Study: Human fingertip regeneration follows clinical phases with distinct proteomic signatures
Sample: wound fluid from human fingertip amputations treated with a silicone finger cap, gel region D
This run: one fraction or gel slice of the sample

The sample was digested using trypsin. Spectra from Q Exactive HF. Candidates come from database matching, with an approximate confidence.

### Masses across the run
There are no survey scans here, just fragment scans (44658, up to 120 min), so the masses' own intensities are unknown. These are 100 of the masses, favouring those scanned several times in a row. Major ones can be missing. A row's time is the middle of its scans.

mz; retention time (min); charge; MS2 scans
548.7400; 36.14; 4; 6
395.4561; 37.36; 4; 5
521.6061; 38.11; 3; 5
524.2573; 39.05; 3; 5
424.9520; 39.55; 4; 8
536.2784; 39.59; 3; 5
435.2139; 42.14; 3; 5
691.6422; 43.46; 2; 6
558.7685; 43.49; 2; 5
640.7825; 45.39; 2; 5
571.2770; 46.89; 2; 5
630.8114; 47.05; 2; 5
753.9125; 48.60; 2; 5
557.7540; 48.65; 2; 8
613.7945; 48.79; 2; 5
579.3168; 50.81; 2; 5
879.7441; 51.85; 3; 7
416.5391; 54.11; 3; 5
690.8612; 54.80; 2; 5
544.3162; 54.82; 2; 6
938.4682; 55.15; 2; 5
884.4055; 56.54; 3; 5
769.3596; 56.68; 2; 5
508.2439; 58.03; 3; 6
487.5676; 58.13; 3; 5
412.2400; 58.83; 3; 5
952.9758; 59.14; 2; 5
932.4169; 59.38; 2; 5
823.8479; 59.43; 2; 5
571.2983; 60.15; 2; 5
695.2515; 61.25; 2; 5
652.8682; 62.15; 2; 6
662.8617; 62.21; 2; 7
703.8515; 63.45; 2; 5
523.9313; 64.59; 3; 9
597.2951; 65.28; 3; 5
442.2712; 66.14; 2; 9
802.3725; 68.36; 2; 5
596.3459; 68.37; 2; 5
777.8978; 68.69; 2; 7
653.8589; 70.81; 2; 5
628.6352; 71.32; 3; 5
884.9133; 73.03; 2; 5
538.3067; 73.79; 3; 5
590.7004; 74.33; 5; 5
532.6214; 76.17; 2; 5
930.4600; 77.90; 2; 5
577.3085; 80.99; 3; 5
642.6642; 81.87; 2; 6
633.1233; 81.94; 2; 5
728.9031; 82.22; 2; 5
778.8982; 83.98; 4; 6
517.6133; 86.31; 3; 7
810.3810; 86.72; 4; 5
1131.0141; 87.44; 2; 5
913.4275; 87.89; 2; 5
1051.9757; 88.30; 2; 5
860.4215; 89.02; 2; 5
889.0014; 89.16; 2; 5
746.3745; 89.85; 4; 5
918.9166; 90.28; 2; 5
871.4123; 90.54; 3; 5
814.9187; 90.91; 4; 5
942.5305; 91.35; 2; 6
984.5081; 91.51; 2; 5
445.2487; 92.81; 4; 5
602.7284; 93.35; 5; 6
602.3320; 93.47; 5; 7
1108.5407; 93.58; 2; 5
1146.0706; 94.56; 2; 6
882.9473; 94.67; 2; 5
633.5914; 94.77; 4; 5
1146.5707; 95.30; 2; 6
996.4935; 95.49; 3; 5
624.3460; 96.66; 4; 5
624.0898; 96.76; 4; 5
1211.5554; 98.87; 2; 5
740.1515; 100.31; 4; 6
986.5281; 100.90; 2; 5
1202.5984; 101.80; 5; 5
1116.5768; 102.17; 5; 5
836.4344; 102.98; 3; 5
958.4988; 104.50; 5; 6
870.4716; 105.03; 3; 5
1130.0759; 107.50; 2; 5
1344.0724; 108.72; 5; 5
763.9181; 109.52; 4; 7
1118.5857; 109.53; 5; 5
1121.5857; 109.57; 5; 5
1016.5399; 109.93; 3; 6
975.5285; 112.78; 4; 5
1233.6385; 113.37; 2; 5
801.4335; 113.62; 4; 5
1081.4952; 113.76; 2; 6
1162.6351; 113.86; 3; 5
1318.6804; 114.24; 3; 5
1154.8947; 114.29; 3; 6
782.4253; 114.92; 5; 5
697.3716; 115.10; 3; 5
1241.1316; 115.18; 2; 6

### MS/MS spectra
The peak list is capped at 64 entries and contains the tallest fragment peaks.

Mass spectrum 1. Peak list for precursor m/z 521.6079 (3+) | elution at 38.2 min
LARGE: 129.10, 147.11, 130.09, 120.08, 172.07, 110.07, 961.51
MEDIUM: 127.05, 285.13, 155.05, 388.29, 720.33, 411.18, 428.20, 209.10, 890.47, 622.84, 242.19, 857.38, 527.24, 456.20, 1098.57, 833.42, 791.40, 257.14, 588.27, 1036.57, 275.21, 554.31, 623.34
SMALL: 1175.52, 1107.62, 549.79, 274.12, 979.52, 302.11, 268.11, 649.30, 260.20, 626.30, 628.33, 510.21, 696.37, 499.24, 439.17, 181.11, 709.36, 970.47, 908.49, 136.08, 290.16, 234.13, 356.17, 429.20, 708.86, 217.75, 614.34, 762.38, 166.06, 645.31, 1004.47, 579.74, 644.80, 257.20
Possible identities:
#1 GNFHAVYRDDLKK: 99%
Annotated peaks:
imm H: 110.07
imm F: 120.08
y1-H2O+: 129.10
y1-NH3+: 130.09
imm Y: 136.08
y1+: 147.11
b2-NH3+: 155.05
b2+: 172.07
int. HA-CO: 181.11
int. HA: 209.10
int. LK: 242.19
int. FH-CO: 257.14
y2-H2O+: 257.20
y2+: 275.21
int. FH: 285.13
b3-NH3+: 302.11
int. FHA: 356.17
y3+: 388.29
a4+: 428.20
b4-NH3+: 439.17
b4+: 456.20
a5+: 499.24
b5-NH3+: 510.21
b5+: 527.24
y9++: 554.31
b10-NH3++: 579.74
b10++: 588.27
y10-NH3++: 614.34
y10++: 622.84
b6+: 626.30
b11++: 644.80
y11++: 696.37
b12++: 708.86
y8+: 1036.57
y9+: 1107.62
b10+: 1175.52

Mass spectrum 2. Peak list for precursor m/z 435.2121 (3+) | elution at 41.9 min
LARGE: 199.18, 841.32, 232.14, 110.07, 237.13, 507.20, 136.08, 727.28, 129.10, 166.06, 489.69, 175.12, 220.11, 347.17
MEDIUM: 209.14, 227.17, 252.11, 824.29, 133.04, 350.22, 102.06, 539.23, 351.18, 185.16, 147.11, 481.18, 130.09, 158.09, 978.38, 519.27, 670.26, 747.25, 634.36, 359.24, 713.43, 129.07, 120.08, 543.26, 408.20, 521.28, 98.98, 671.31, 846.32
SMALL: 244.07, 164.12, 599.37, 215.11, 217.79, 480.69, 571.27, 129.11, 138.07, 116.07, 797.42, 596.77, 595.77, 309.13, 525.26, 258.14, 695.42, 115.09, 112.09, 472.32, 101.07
Possible identities:
#1 LIVHNGYC(cam)DGR: 99%
Annotated peaks:
imm H: 110.07
imm R-NH3: 112.09
imm R: 129.11
imm C(cam): 133.04
imm Y: 136.08
y1-NH3+: 158.09
y1+: 175.12
a2+: 199.18
int. VH-CO: 209.14
y2-NH3+: 215.11
b2+: 227.17
y2+: 232.14
int. VH: 237.13
int. HN: 252.11
int. HNG: 309.13
y3+: 347.17
int. IVH: 350.22
int. VHN: 351.18
int. VHNG: 408.20
y8-H2O++: 480.69
y8-NH3++: 481.18
y8++: 489.69
y4+: 507.20
y9++: 539.23
y10++: 595.77
b6+: 634.36
y5+: 670.26
y6+: 727.28
b7+: 797.42
y7-NH3+: 824.29
y7+: 841.32
y8+: 978.38

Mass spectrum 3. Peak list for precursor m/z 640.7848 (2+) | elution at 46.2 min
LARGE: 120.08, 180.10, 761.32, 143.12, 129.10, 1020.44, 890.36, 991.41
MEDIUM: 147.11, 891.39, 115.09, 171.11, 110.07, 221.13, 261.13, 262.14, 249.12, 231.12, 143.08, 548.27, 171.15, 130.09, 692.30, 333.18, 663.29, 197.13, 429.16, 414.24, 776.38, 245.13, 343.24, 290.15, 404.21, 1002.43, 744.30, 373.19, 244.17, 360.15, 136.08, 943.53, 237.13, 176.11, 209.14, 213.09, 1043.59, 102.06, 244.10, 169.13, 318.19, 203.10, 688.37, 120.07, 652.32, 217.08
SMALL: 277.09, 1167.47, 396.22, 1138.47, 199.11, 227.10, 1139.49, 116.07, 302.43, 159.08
Possible identities:
#1 IM(ox)EDLDTNADK: 99%
Annotated peaks:
imm E: 102.06
y1-H2O+: 129.10
y1-NH3+: 130.09
y1+: 147.11
b2-CH4SO+: 197.13
b2+: 261.13
y2+: 262.14
y3+: 333.18
y5+: 548.27
y6+: 663.29
y7+: 776.38
y9-H2O+: 1002.43
y9+: 1020.44

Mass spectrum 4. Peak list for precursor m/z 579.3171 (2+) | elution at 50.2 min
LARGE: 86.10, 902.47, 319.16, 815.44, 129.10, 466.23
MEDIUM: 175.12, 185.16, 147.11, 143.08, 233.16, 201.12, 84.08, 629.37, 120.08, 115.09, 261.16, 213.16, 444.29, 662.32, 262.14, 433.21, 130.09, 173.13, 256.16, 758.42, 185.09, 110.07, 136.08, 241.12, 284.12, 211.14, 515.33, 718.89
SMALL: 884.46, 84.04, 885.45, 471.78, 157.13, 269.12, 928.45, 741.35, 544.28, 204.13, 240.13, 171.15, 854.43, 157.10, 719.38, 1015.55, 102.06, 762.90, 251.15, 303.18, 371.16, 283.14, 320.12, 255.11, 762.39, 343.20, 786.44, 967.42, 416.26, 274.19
Possible identities:
#1 AAISGENAGLVR: 99%
Annotated peaks:
imm E-H2O: 84.04
imm L/I: 86.10
imm E: 102.06
a2+: 115.09
b2+: 143.08
int. IS-CO: 173.13
y1+: 175.12
int. LV-CO: 185.16
int. IS: 201.12
int. LV: 213.16
b3+: 256.16
y2+: 274.19
b4+: 343.20
y4+: 444.29
y5+: 515.33
y6+: 629.37
y7+: 758.42
y8+: 815.44
y9-NH3+: 885.45
y9+: 902.47
y10+: 1015.55

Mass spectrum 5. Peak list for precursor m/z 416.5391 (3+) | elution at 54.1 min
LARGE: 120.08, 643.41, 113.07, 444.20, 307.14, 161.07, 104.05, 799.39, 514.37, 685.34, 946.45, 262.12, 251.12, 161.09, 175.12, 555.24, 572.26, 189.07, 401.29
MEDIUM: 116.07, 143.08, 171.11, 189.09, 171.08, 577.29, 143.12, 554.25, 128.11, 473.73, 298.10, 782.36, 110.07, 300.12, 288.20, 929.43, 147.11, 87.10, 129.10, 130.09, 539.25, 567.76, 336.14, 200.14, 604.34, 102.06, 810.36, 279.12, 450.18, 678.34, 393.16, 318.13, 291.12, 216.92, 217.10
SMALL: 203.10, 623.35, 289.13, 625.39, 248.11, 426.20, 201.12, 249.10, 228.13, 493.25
Possible identities:
#1 LGMFNIQHC(cam)K: 99%
Annotated peaks:
imm M: 104.05
imm H: 110.07
imm F: 120.08
y1-H2O+: 129.10
y1-NH3+: 130.09
a2+: 143.12
y1+: 147.11
int. GM-CO: 161.07
b2+: 171.11
int. GM: 189.07
int. NI-CO: 200.14
int. NI: 228.13
int. MF-CO: 251.12
int. FN: 262.12
int. MF: 279.12
y2-H2O+: 289.13
int. HC(cam): 298.10
y2+: 307.14
int. GMF: 336.14
int. MFN: 393.16
y3+: 444.20
int. GMFN: 450.18
y7++: 473.73
y8++: 539.25
y4-H2O+: 554.25
y4-NH3+: 555.24
y9++: 567.76
y4+: 572.26
y5+: 685.34
y6-NH3+: 782.36
y6+: 799.39
y7-NH3+: 929.43
y7+: 946.45

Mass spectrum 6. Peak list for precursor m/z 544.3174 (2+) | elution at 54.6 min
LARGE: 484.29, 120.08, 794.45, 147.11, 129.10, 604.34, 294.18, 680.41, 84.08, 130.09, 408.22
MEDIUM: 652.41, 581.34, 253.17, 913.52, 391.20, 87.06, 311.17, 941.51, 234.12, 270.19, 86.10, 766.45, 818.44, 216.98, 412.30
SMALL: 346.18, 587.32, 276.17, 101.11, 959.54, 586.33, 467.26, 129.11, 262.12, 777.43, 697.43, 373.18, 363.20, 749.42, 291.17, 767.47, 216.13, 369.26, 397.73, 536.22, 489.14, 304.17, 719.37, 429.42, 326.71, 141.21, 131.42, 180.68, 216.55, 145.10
Possible identities:
#1 LRVDPVNFK: 99%
Annotated peaks:
imm K-NH3: 84.08
imm L/I: 86.10
imm N: 87.06
imm K: 101.11
imm F: 120.08
y1-H2O+: 129.10
imm R: 129.11
y1-NH3+: 130.09
y1+: 147.11
int. NF-CO: 234.12
b2-NH3+: 253.17
int. NF: 262.12
b2+: 270.19
y2-H2O+: 276.17
b5++: 291.17
y2+: 294.18
int. PVN: 311.17
b3+: 369.26
y3-NH3+: 391.20
b7++: 397.73
y3+: 408.22
b4-NH3+: 467.26
b4+: 484.29
b5+: 581.34
y5-NH3+: 587.32
y5+: 604.34
a6+: 652.41
b6+: 680.41
y6+: 719.37
a7+: 766.45
b7-NH3+: 777.43
b7+: 794.45
y7+: 818.44
a8+: 913.52
b8+: 941.51

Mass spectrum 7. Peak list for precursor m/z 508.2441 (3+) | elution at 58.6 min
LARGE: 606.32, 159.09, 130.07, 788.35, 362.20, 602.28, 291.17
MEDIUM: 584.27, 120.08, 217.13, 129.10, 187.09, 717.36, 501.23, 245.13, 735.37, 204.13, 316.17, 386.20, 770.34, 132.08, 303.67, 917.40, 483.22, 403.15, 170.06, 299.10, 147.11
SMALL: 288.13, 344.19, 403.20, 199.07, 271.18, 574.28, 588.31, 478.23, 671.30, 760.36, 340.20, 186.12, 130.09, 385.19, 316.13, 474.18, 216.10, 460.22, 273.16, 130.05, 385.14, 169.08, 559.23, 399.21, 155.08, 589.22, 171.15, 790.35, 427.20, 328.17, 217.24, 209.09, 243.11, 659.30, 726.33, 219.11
Possible identities:
#1 KAADDTWEPFASGK: 99%
Annotated peaks:
imm F: 120.08
y1-H2O+: 129.10
y1-NH3+: 130.09
y1+: 147.11
imm W: 159.09
y2-H2O+: 186.12
y2+: 204.13
int. PF-CO: 217.13
int. FA: 219.11
int. PF: 245.13
b3+: 271.18
y3-H2O+: 273.16
int. TW: 288.13
y3+: 291.17
y6++: 303.67
int. WE: 316.13
int. PFA: 316.17
y4-H2O+: 344.19
y4+: 362.20
b4+: 386.20
int. ADDT: 403.15
int. PFAS: 403.20
int. PFASG: 460.22
b5-H2O+: 483.22
b5+: 501.23
a6+: 574.28
b6-H2O+: 584.27
y6-H2O+: 588.31
b6+: 602.28
y6+: 606.32
y7-H2O+: 717.36
y7+: 735.37
a7+: 760.36
b7-H2O+: 770.34
b7+: 788.35
b8+: 917.40

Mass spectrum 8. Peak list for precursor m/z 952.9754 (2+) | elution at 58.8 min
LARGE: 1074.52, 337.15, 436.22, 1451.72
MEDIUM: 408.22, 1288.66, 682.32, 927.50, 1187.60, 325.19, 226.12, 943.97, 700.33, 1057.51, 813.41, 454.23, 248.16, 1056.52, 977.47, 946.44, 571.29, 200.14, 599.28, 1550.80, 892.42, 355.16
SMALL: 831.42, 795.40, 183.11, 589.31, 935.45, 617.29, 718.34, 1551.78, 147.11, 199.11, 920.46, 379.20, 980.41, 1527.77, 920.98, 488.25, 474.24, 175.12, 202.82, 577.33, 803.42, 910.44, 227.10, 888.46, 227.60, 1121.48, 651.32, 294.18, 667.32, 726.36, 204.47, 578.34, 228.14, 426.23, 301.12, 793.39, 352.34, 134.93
Possible identities:
#1 EPQVYTLPPSREEMTK: 99%
Annotated peaks:
y1+: 147.11
a2+: 199.11
int. QV-CO: 200.14
int. PQ: 226.12
b2+: 227.10
int. QV: 228.14
y2+: 248.16
int. PQV: 325.19
b3-H2O+: 337.15
b3+: 355.16
y3+: 379.20
a4+: 426.23
b4-H2O+: 436.22
b4+: 454.23
int. PQVY: 488.25
b5-H2O+: 599.28
b5+: 617.29
b6-H2O+: 700.33
b6+: 718.34
y12++: 726.36
y6+: 793.39
b7-H2O+: 813.41
b7+: 831.42
y15++: 888.46
precursor-H2O++: 943.97
y8+: 977.47
y9-H2O+: 1056.52
y9-NH3+: 1057.51
y9+: 1074.52
y10+: 1187.60
y11+: 1288.66
y12+: 1451.72
y13+: 1550.80

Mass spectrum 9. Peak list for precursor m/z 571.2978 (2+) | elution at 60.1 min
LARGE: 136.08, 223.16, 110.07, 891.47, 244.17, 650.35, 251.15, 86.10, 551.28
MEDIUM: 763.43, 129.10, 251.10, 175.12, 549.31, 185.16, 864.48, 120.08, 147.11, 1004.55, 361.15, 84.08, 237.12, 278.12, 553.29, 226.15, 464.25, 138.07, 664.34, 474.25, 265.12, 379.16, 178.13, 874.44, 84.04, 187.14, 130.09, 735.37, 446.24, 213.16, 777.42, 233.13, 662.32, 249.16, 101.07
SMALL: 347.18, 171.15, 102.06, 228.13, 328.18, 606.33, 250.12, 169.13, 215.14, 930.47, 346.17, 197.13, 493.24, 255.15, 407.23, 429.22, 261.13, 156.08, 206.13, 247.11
Possible identities:
#1 GGYTLVSGYPK: 99%
Annotated peaks:
imm K-NH3: 84.08
imm L/I: 86.10
y1-H2O+: 129.10
y1-NH3+: 130.09
imm Y: 136.08
y1+: 147.11
y2-H2O+: 226.15
y2+: 244.17
a3+: 250.12
b3+: 278.12
b4-H2O+: 361.15
b4+: 379.16
y3+: 407.23
y4-H2O+: 446.24
y4+: 464.25
y5+: 551.28
y6+: 650.35
b8+: 735.37
y7+: 763.43
y8+: 864.48

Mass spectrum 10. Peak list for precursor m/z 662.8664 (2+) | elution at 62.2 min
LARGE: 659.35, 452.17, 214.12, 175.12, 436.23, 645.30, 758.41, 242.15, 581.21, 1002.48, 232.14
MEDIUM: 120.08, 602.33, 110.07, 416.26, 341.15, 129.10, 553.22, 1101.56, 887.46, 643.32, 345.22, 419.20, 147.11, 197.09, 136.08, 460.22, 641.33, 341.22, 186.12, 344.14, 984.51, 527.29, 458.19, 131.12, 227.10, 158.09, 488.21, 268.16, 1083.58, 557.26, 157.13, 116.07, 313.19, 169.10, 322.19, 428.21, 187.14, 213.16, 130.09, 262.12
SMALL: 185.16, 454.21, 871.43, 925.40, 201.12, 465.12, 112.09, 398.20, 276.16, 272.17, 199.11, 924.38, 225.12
Possible identities:
#1 IQVLVEPDHFK: 90%
Annotated peaks:
imm H: 110.07
imm F: 120.08
y1-H2O+: 129.10
y1-NH3+: 130.09
y1+: 147.11
b2-NH3+: 225.12
b2+: 242.15
b3+: 341.22
y5+: 643.32
y7+: 871.43
y8+: 984.51
y9+: 1083.58

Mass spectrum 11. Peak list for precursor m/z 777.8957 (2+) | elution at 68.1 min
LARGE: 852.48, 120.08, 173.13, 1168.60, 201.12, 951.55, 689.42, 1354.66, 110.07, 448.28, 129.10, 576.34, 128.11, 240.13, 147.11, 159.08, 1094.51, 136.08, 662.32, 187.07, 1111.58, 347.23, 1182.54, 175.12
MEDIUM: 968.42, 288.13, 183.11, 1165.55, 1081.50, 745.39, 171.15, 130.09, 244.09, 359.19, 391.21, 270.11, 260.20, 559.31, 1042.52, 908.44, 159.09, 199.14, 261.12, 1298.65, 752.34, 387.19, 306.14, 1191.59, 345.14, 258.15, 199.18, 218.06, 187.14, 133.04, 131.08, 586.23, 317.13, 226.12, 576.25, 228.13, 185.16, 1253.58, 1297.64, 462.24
Possible identities:
#1 VTGEGC(cam)VYLQTSLK: 99%
Annotated peaks:
y1-H2O+: 129.10
y1-NH3+: 130.09
int. TG-CO: 131.08
imm C(cam): 133.04
imm Y: 136.08
y1+: 147.11
int. TG: 159.08
a2+: 173.13
b2-H2O+: 183.11
int. GE: 187.07
b2+: 201.12
int. GC(cam): 218.06
b3-H2O+: 240.13
int. GEG: 244.09
b3+: 258.15
y2+: 260.20
int. GC(cam)V: 317.13
int. TGEG: 345.14
y3+: 347.23
b4+: 387.19
y4+: 448.28
y5-NH3+: 559.31
y5+: 576.34
b6-H2O+: 586.23
y6+: 689.42
y7+: 852.48
y8+: 951.55
y9+: 1111.58
y10+: 1168.60
y11+: 1297.64
y11+ iso1: 1298.65
y12+: 1354.66

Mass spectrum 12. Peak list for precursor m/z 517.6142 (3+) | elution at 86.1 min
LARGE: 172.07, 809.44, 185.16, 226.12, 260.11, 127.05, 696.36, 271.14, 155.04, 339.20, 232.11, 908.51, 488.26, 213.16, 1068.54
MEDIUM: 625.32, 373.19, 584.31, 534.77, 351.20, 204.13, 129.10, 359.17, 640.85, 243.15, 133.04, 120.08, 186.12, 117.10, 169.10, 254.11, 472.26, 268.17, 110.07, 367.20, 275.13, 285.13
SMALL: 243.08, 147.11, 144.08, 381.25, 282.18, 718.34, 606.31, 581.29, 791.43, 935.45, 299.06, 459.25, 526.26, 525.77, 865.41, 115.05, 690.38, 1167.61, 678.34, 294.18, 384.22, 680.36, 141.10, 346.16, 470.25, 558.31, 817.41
Possible identities:
#1 GNVLVC(cam)VLAHHFGK: 99%
Annotated peaks:
imm H: 110.07
imm F: 120.08
y1-H2O+: 129.10
imm C(cam): 133.04
a2+: 144.08
y1+: 147.11
b2-NH3+: 155.04
b2+: 172.07
int. VL-CO: 185.16
y2-H2O+: 186.12
y2+: 204.13
int. VL: 213.16
int. VC(cam)-CO: 232.11
a3+: 243.15
b3-NH3+: 254.11
int. VC(cam): 260.11
b3+: 271.14
int. HH: 275.13
int. HF: 285.13
int. AHH: 346.16
y3+: 351.20
int. VC(cam)V: 359.17
b4-NH3+: 367.20
int. LVC(cam): 373.19
b4+: 384.22
int. LAHH: 459.25
y4-H2O+: 470.25
int. VLVC(cam): 472.26
y4+: 488.26
y9-NH3++: 526.26
y9++: 534.77
y10++: 584.31
y5+: 625.32
y11++: 640.85
y6+: 696.36
y7+: 809.44
y8+: 908.51
y9+: 1068.54
y10+: 1167.61

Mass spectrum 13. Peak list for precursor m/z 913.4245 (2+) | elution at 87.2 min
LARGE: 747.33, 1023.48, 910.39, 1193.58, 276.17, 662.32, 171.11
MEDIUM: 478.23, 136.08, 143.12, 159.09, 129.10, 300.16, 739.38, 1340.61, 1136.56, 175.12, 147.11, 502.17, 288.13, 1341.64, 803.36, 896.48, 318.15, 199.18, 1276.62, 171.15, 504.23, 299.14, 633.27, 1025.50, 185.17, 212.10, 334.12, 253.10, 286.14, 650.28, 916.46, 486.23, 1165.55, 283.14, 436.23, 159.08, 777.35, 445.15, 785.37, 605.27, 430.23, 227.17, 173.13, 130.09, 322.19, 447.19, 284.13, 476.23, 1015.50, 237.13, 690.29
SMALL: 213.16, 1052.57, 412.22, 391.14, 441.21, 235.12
Possible identities:
#1 GLEWM(ox)GIIYPGDSDTR: 99%
Annotated peaks:
imm Y: 136.08
a2+: 143.12
imm W: 159.09
b2+: 171.11
y1+: 175.12
int. II-CO: 199.18
int. II: 227.17
y2+: 276.17
b3+: 300.16
int. M(ox)GI: 318.15
int. WM(ox): 334.12
int. WM(ox)G: 391.14
y8-NH3++: 447.19
y4+: 478.23
b4+: 486.23
int. WM(ox)GI: 504.23
a5+: 605.27
b5+: 633.27
y6+: 650.28
b6+: 690.29
b7-CH4SO+: 739.38
y7+: 747.33
b7-H2O+: 785.37
y8+: 910.39
b8+: 916.46
y9+: 1023.48
y10+: 1136.56
y11+: 1193.58
y12-CH4SO+: 1276.62
y12+: 1340.61

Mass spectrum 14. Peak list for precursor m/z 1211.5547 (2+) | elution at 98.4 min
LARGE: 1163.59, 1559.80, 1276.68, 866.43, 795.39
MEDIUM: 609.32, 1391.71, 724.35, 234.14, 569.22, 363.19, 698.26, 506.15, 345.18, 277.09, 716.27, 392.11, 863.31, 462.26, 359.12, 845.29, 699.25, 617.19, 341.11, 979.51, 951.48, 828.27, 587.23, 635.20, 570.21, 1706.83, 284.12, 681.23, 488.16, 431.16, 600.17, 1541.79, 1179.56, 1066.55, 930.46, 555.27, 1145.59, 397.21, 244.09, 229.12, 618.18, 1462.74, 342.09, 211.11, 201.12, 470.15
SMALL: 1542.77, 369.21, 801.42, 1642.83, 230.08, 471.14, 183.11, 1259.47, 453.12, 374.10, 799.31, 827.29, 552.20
Possible identities:
#1 EVENDEM(ox)PADLPSLAADFVESK: 99%
Annotated peaks:
a2+: 201.12
b2-H2O+: 211.11
b2+: 229.12
int. ND: 230.08
y2+: 234.14
int. EN: 244.09
int. EM(ox): 277.09
int. PAD: 284.12
int. END-H2O: 341.11
y3-H2O+: 345.18
int. END: 359.12
y3+: 363.19
int. PSLA: 369.21
int. DEM(ox)-H2O: 374.10
int. DEM(ox): 392.11
int. PADL: 397.21
int. M(ox)PAD: 431.16
y4+: 462.26
int. ENDE: 488.16
int. NDEM(ox): 506.15
int. PSLAAD: 555.27
b5-H2O+: 569.22
b5+: 587.23
y5+: 609.32
b6-H2O+: 698.26
b6-NH3+: 699.25
b6+: 716.27
y6+: 724.35
y7+: 795.39
b7-CH4SO+: 799.31
b7-H2O+: 845.29
b7+: 863.31
y8+: 866.43
y9+: 979.51
y10+: 1066.55
y11-H2O+: 1145.59
y11+: 1163.59
y12+: 1276.68
y13+: 1391.71
y14+: 1462.74
y15-H2O+: 1541.79
y15-NH3+: 1542.77
y15+: 1559.80
y16-CH4SO+: 1642.83
y16+: 1706.83

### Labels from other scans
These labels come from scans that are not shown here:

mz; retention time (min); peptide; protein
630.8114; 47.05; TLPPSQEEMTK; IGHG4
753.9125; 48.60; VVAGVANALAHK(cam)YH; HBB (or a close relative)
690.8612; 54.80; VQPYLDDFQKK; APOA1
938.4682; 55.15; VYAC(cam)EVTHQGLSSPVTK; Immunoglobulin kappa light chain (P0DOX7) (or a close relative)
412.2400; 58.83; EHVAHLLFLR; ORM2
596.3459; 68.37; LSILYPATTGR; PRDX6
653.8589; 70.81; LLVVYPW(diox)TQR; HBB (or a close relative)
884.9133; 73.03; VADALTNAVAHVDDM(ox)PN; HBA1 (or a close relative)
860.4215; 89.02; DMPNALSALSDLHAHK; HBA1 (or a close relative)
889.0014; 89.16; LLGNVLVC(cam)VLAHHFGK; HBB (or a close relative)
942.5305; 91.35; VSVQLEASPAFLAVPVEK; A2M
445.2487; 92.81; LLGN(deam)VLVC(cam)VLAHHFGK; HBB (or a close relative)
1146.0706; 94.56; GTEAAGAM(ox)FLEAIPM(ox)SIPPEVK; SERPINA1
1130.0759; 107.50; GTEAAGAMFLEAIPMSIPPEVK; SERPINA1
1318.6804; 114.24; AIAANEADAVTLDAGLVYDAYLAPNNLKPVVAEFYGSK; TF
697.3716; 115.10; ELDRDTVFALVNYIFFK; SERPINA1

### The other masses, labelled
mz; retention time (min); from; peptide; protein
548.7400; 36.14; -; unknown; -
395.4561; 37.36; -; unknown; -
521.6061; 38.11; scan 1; GNFHAVYRDDLKK; S100A8
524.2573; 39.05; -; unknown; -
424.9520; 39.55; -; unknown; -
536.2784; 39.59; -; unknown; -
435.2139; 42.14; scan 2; LIVHNGYC(cam)DGR; RBP4
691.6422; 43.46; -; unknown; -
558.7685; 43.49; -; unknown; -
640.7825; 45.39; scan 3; IM(ox)EDLDTNADK; S100A9
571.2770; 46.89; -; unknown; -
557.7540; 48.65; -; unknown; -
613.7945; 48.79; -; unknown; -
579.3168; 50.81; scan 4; AAISGENAGLVR; ITIH1
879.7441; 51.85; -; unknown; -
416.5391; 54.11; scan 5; LGMFNIQHC(cam)K; SERPINA1
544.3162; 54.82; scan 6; LRVDPVNFK; HBA1 (or a close relative)
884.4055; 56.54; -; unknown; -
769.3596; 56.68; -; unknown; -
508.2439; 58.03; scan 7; KAADDTWEPFASGK; TTR
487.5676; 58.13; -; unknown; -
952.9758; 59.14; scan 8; EPQVYTLPPSREEMTK; IGHG2 (or a close relative)
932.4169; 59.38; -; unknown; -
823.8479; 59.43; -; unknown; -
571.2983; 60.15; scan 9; GGYTLVSGYPK; HPX
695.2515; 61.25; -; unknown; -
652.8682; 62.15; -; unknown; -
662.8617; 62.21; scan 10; IQVLVEPDHFK; LGALS3
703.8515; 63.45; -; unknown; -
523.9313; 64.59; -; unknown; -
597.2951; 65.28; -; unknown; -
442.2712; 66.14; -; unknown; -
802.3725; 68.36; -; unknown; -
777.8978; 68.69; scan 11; VTGEGC(cam)VYLQTSLK; A2M
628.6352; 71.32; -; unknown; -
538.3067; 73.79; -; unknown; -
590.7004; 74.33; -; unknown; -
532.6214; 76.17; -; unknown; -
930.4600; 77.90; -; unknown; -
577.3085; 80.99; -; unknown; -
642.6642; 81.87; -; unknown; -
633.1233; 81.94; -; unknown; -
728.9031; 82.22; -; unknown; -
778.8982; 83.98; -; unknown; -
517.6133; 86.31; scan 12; GNVLVC(cam)VLAHHFGK; HBB (or a close relative)
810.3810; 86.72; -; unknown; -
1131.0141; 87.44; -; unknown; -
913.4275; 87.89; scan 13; GLEWM(ox)GIIYPGDSDTR; IGHV5-51
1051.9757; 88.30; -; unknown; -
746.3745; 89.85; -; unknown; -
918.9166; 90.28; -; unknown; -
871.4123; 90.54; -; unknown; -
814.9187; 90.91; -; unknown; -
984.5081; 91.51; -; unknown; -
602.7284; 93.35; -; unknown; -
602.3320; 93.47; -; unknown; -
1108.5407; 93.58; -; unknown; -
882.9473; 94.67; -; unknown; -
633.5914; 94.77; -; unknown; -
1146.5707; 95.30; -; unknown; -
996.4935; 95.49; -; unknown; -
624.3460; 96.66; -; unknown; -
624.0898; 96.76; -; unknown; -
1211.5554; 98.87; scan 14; EVENDEM(ox)PADLPSLAADFVESK; ALB
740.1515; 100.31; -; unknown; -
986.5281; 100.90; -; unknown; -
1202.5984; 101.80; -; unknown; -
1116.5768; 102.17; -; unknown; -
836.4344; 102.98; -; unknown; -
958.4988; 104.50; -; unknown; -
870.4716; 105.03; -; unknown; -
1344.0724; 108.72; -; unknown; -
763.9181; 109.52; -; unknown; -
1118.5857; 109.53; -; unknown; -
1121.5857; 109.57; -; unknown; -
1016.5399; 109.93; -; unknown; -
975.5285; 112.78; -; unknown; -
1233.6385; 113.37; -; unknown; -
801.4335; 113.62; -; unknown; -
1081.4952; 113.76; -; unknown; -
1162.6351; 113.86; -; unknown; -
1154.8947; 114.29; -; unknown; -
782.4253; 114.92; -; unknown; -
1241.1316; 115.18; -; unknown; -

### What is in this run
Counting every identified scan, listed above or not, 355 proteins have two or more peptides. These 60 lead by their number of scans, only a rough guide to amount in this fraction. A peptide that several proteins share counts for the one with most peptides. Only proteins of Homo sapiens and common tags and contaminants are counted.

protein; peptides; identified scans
Hemoglobin subunit beta (HBB, P68871); 73; 1297
Hemoglobin subunit alpha (HBA1, P69905); 88; 1147
Albumin (ALB, P02768); 134; 981
Alpha-2-macroglobulin (A2M, P01023); 117; 346
Complement C3 (C3, P01024); 123; 318
Alpha-1-antitrypsin (SERPINA1, P01009); 39; 191
Apolipoprotein B-100 (APOB, P04114); 129; 189
Haptoglobin (HP, P00738); 33; 145
Hemoglobin subunit delta (HBD, P02042); 13; 134
Complement C4-A (C4A, P0C0L4); 72; 132
Actin, cytoplasmic 2 (ACTG1, P63261); 33; 122
Apolipoprotein A-I (APOA1, P02647); 28; 122
Protein S100-A8 (S100A8, P05109); 17; 113
Immunoglobulin kappa light chain (P0DOX7); 24; 110
Transthyretin (TTR, P02766); 25; 105
Serotransferrin (TF, P02787); 42; 94
Protein S100-A9 (S100A9, P06702); 15; 86
Carbonic anhydrase 1 (CA1, P00915); 21; 84
Fibrinogen beta chain (FGB, P02675); 31; 79
Immunoglobulin gamma-1 heavy chain (P0DOX5); 25; 69
Peroxiredoxin-2 (PRDX2, P32119); 16; 63
Inter-alpha-trypsin inhibitor heavy chain H1 (ITIH1, P19827); 25; 55
Retinol-binding protein 4 (RBP4, P02753); 10; 53
Histone H4 (H4C1, P62805); 12; 46
Gelsolin (GSN, P06396); 26; 44
Fibronectin (FN1, P02751); 35; 42
Inter-alpha-trypsin inhibitor heavy chain H4 (ITIH4, Q14624); 27; 41
Glyceraldehyde-3-phosphate dehydrogenase (GAPDH, P04406); 19; 40
Neutrophil gelatinase-associated lipocalin (LCN2, P80188); 10; 38
Immunoglobulin lambda constant 2 (IGLC2, P0DOY2) (or a close relative); 6; 38
Complement C5 (C5, P01031); 29; 37
Inter-alpha-trypsin inhibitor heavy chain H2 (ITIH2, P19823); 22; 37
Antithrombin-III (SERPINC1, P01008); 19; 37
Fibrinogen alpha chain (FGA, P02671); 15; 37
Ceruloplasmin (CP, P00450); 24; 35
Hemopexin (HPX, P02790); 19; 35
Trypsin (P00761, Sus scrofa), a common contaminant; 7; 35
Immunoglobulin heavy constant gamma 2 (IGHG2, P01859); 8; 34
Lactotransferrin (LTF, P02788); 22; 33
Fibrinogen gamma chain (FGG, P02679); 21; 33
Plastin-2 (LCP1, P13796); 22; 32
Kininogen-1 (KNG1, P01042); 16; 29
Heparin cofactor 2 (SERPIND1, P05546); 20; 28
Alpha-actinin-1 (ACTN1, P12814); 21; 27
Plasminogen (PLG, P00747); 19; 27
Complement factor H (CFH, P08603); 18; 27
Complement factor B (CFB, P00751); 15; 27
Vitamin D-binding protein (GC, P02774); 16; 26
Keratin, type I cytoskeletal 16 (KRT16, P08779); 17; 25
Neutrophil elastase (ELANE, P08246); 12; 25
Profilin-1 (PFN1, P07737); 10; 24
Catalase (CAT, P04040); 18; 23
Histone H2B type 1-D (H2BC5, P58876) (or a close relative); 6; 23
Alpha-1-antichymotrypsin (SERPINA3, P01011); 15; 21
Protein AMBP (AMBP, P02760); 14; 21
Immunoglobulin heavy constant mu (IGHM, P01871); 14; 21
Peptidyl-prolyl cis-trans isomerase A (PPIA, P62937); 13; 21
Purine nucleoside phosphorylase (PNP, P00491); 13; 21
Plasma protease C1 inhibitor (SERPING1, P05155); 11; 21
Flavin reductase (NADPH) (BLVRB, P30043); 9; 21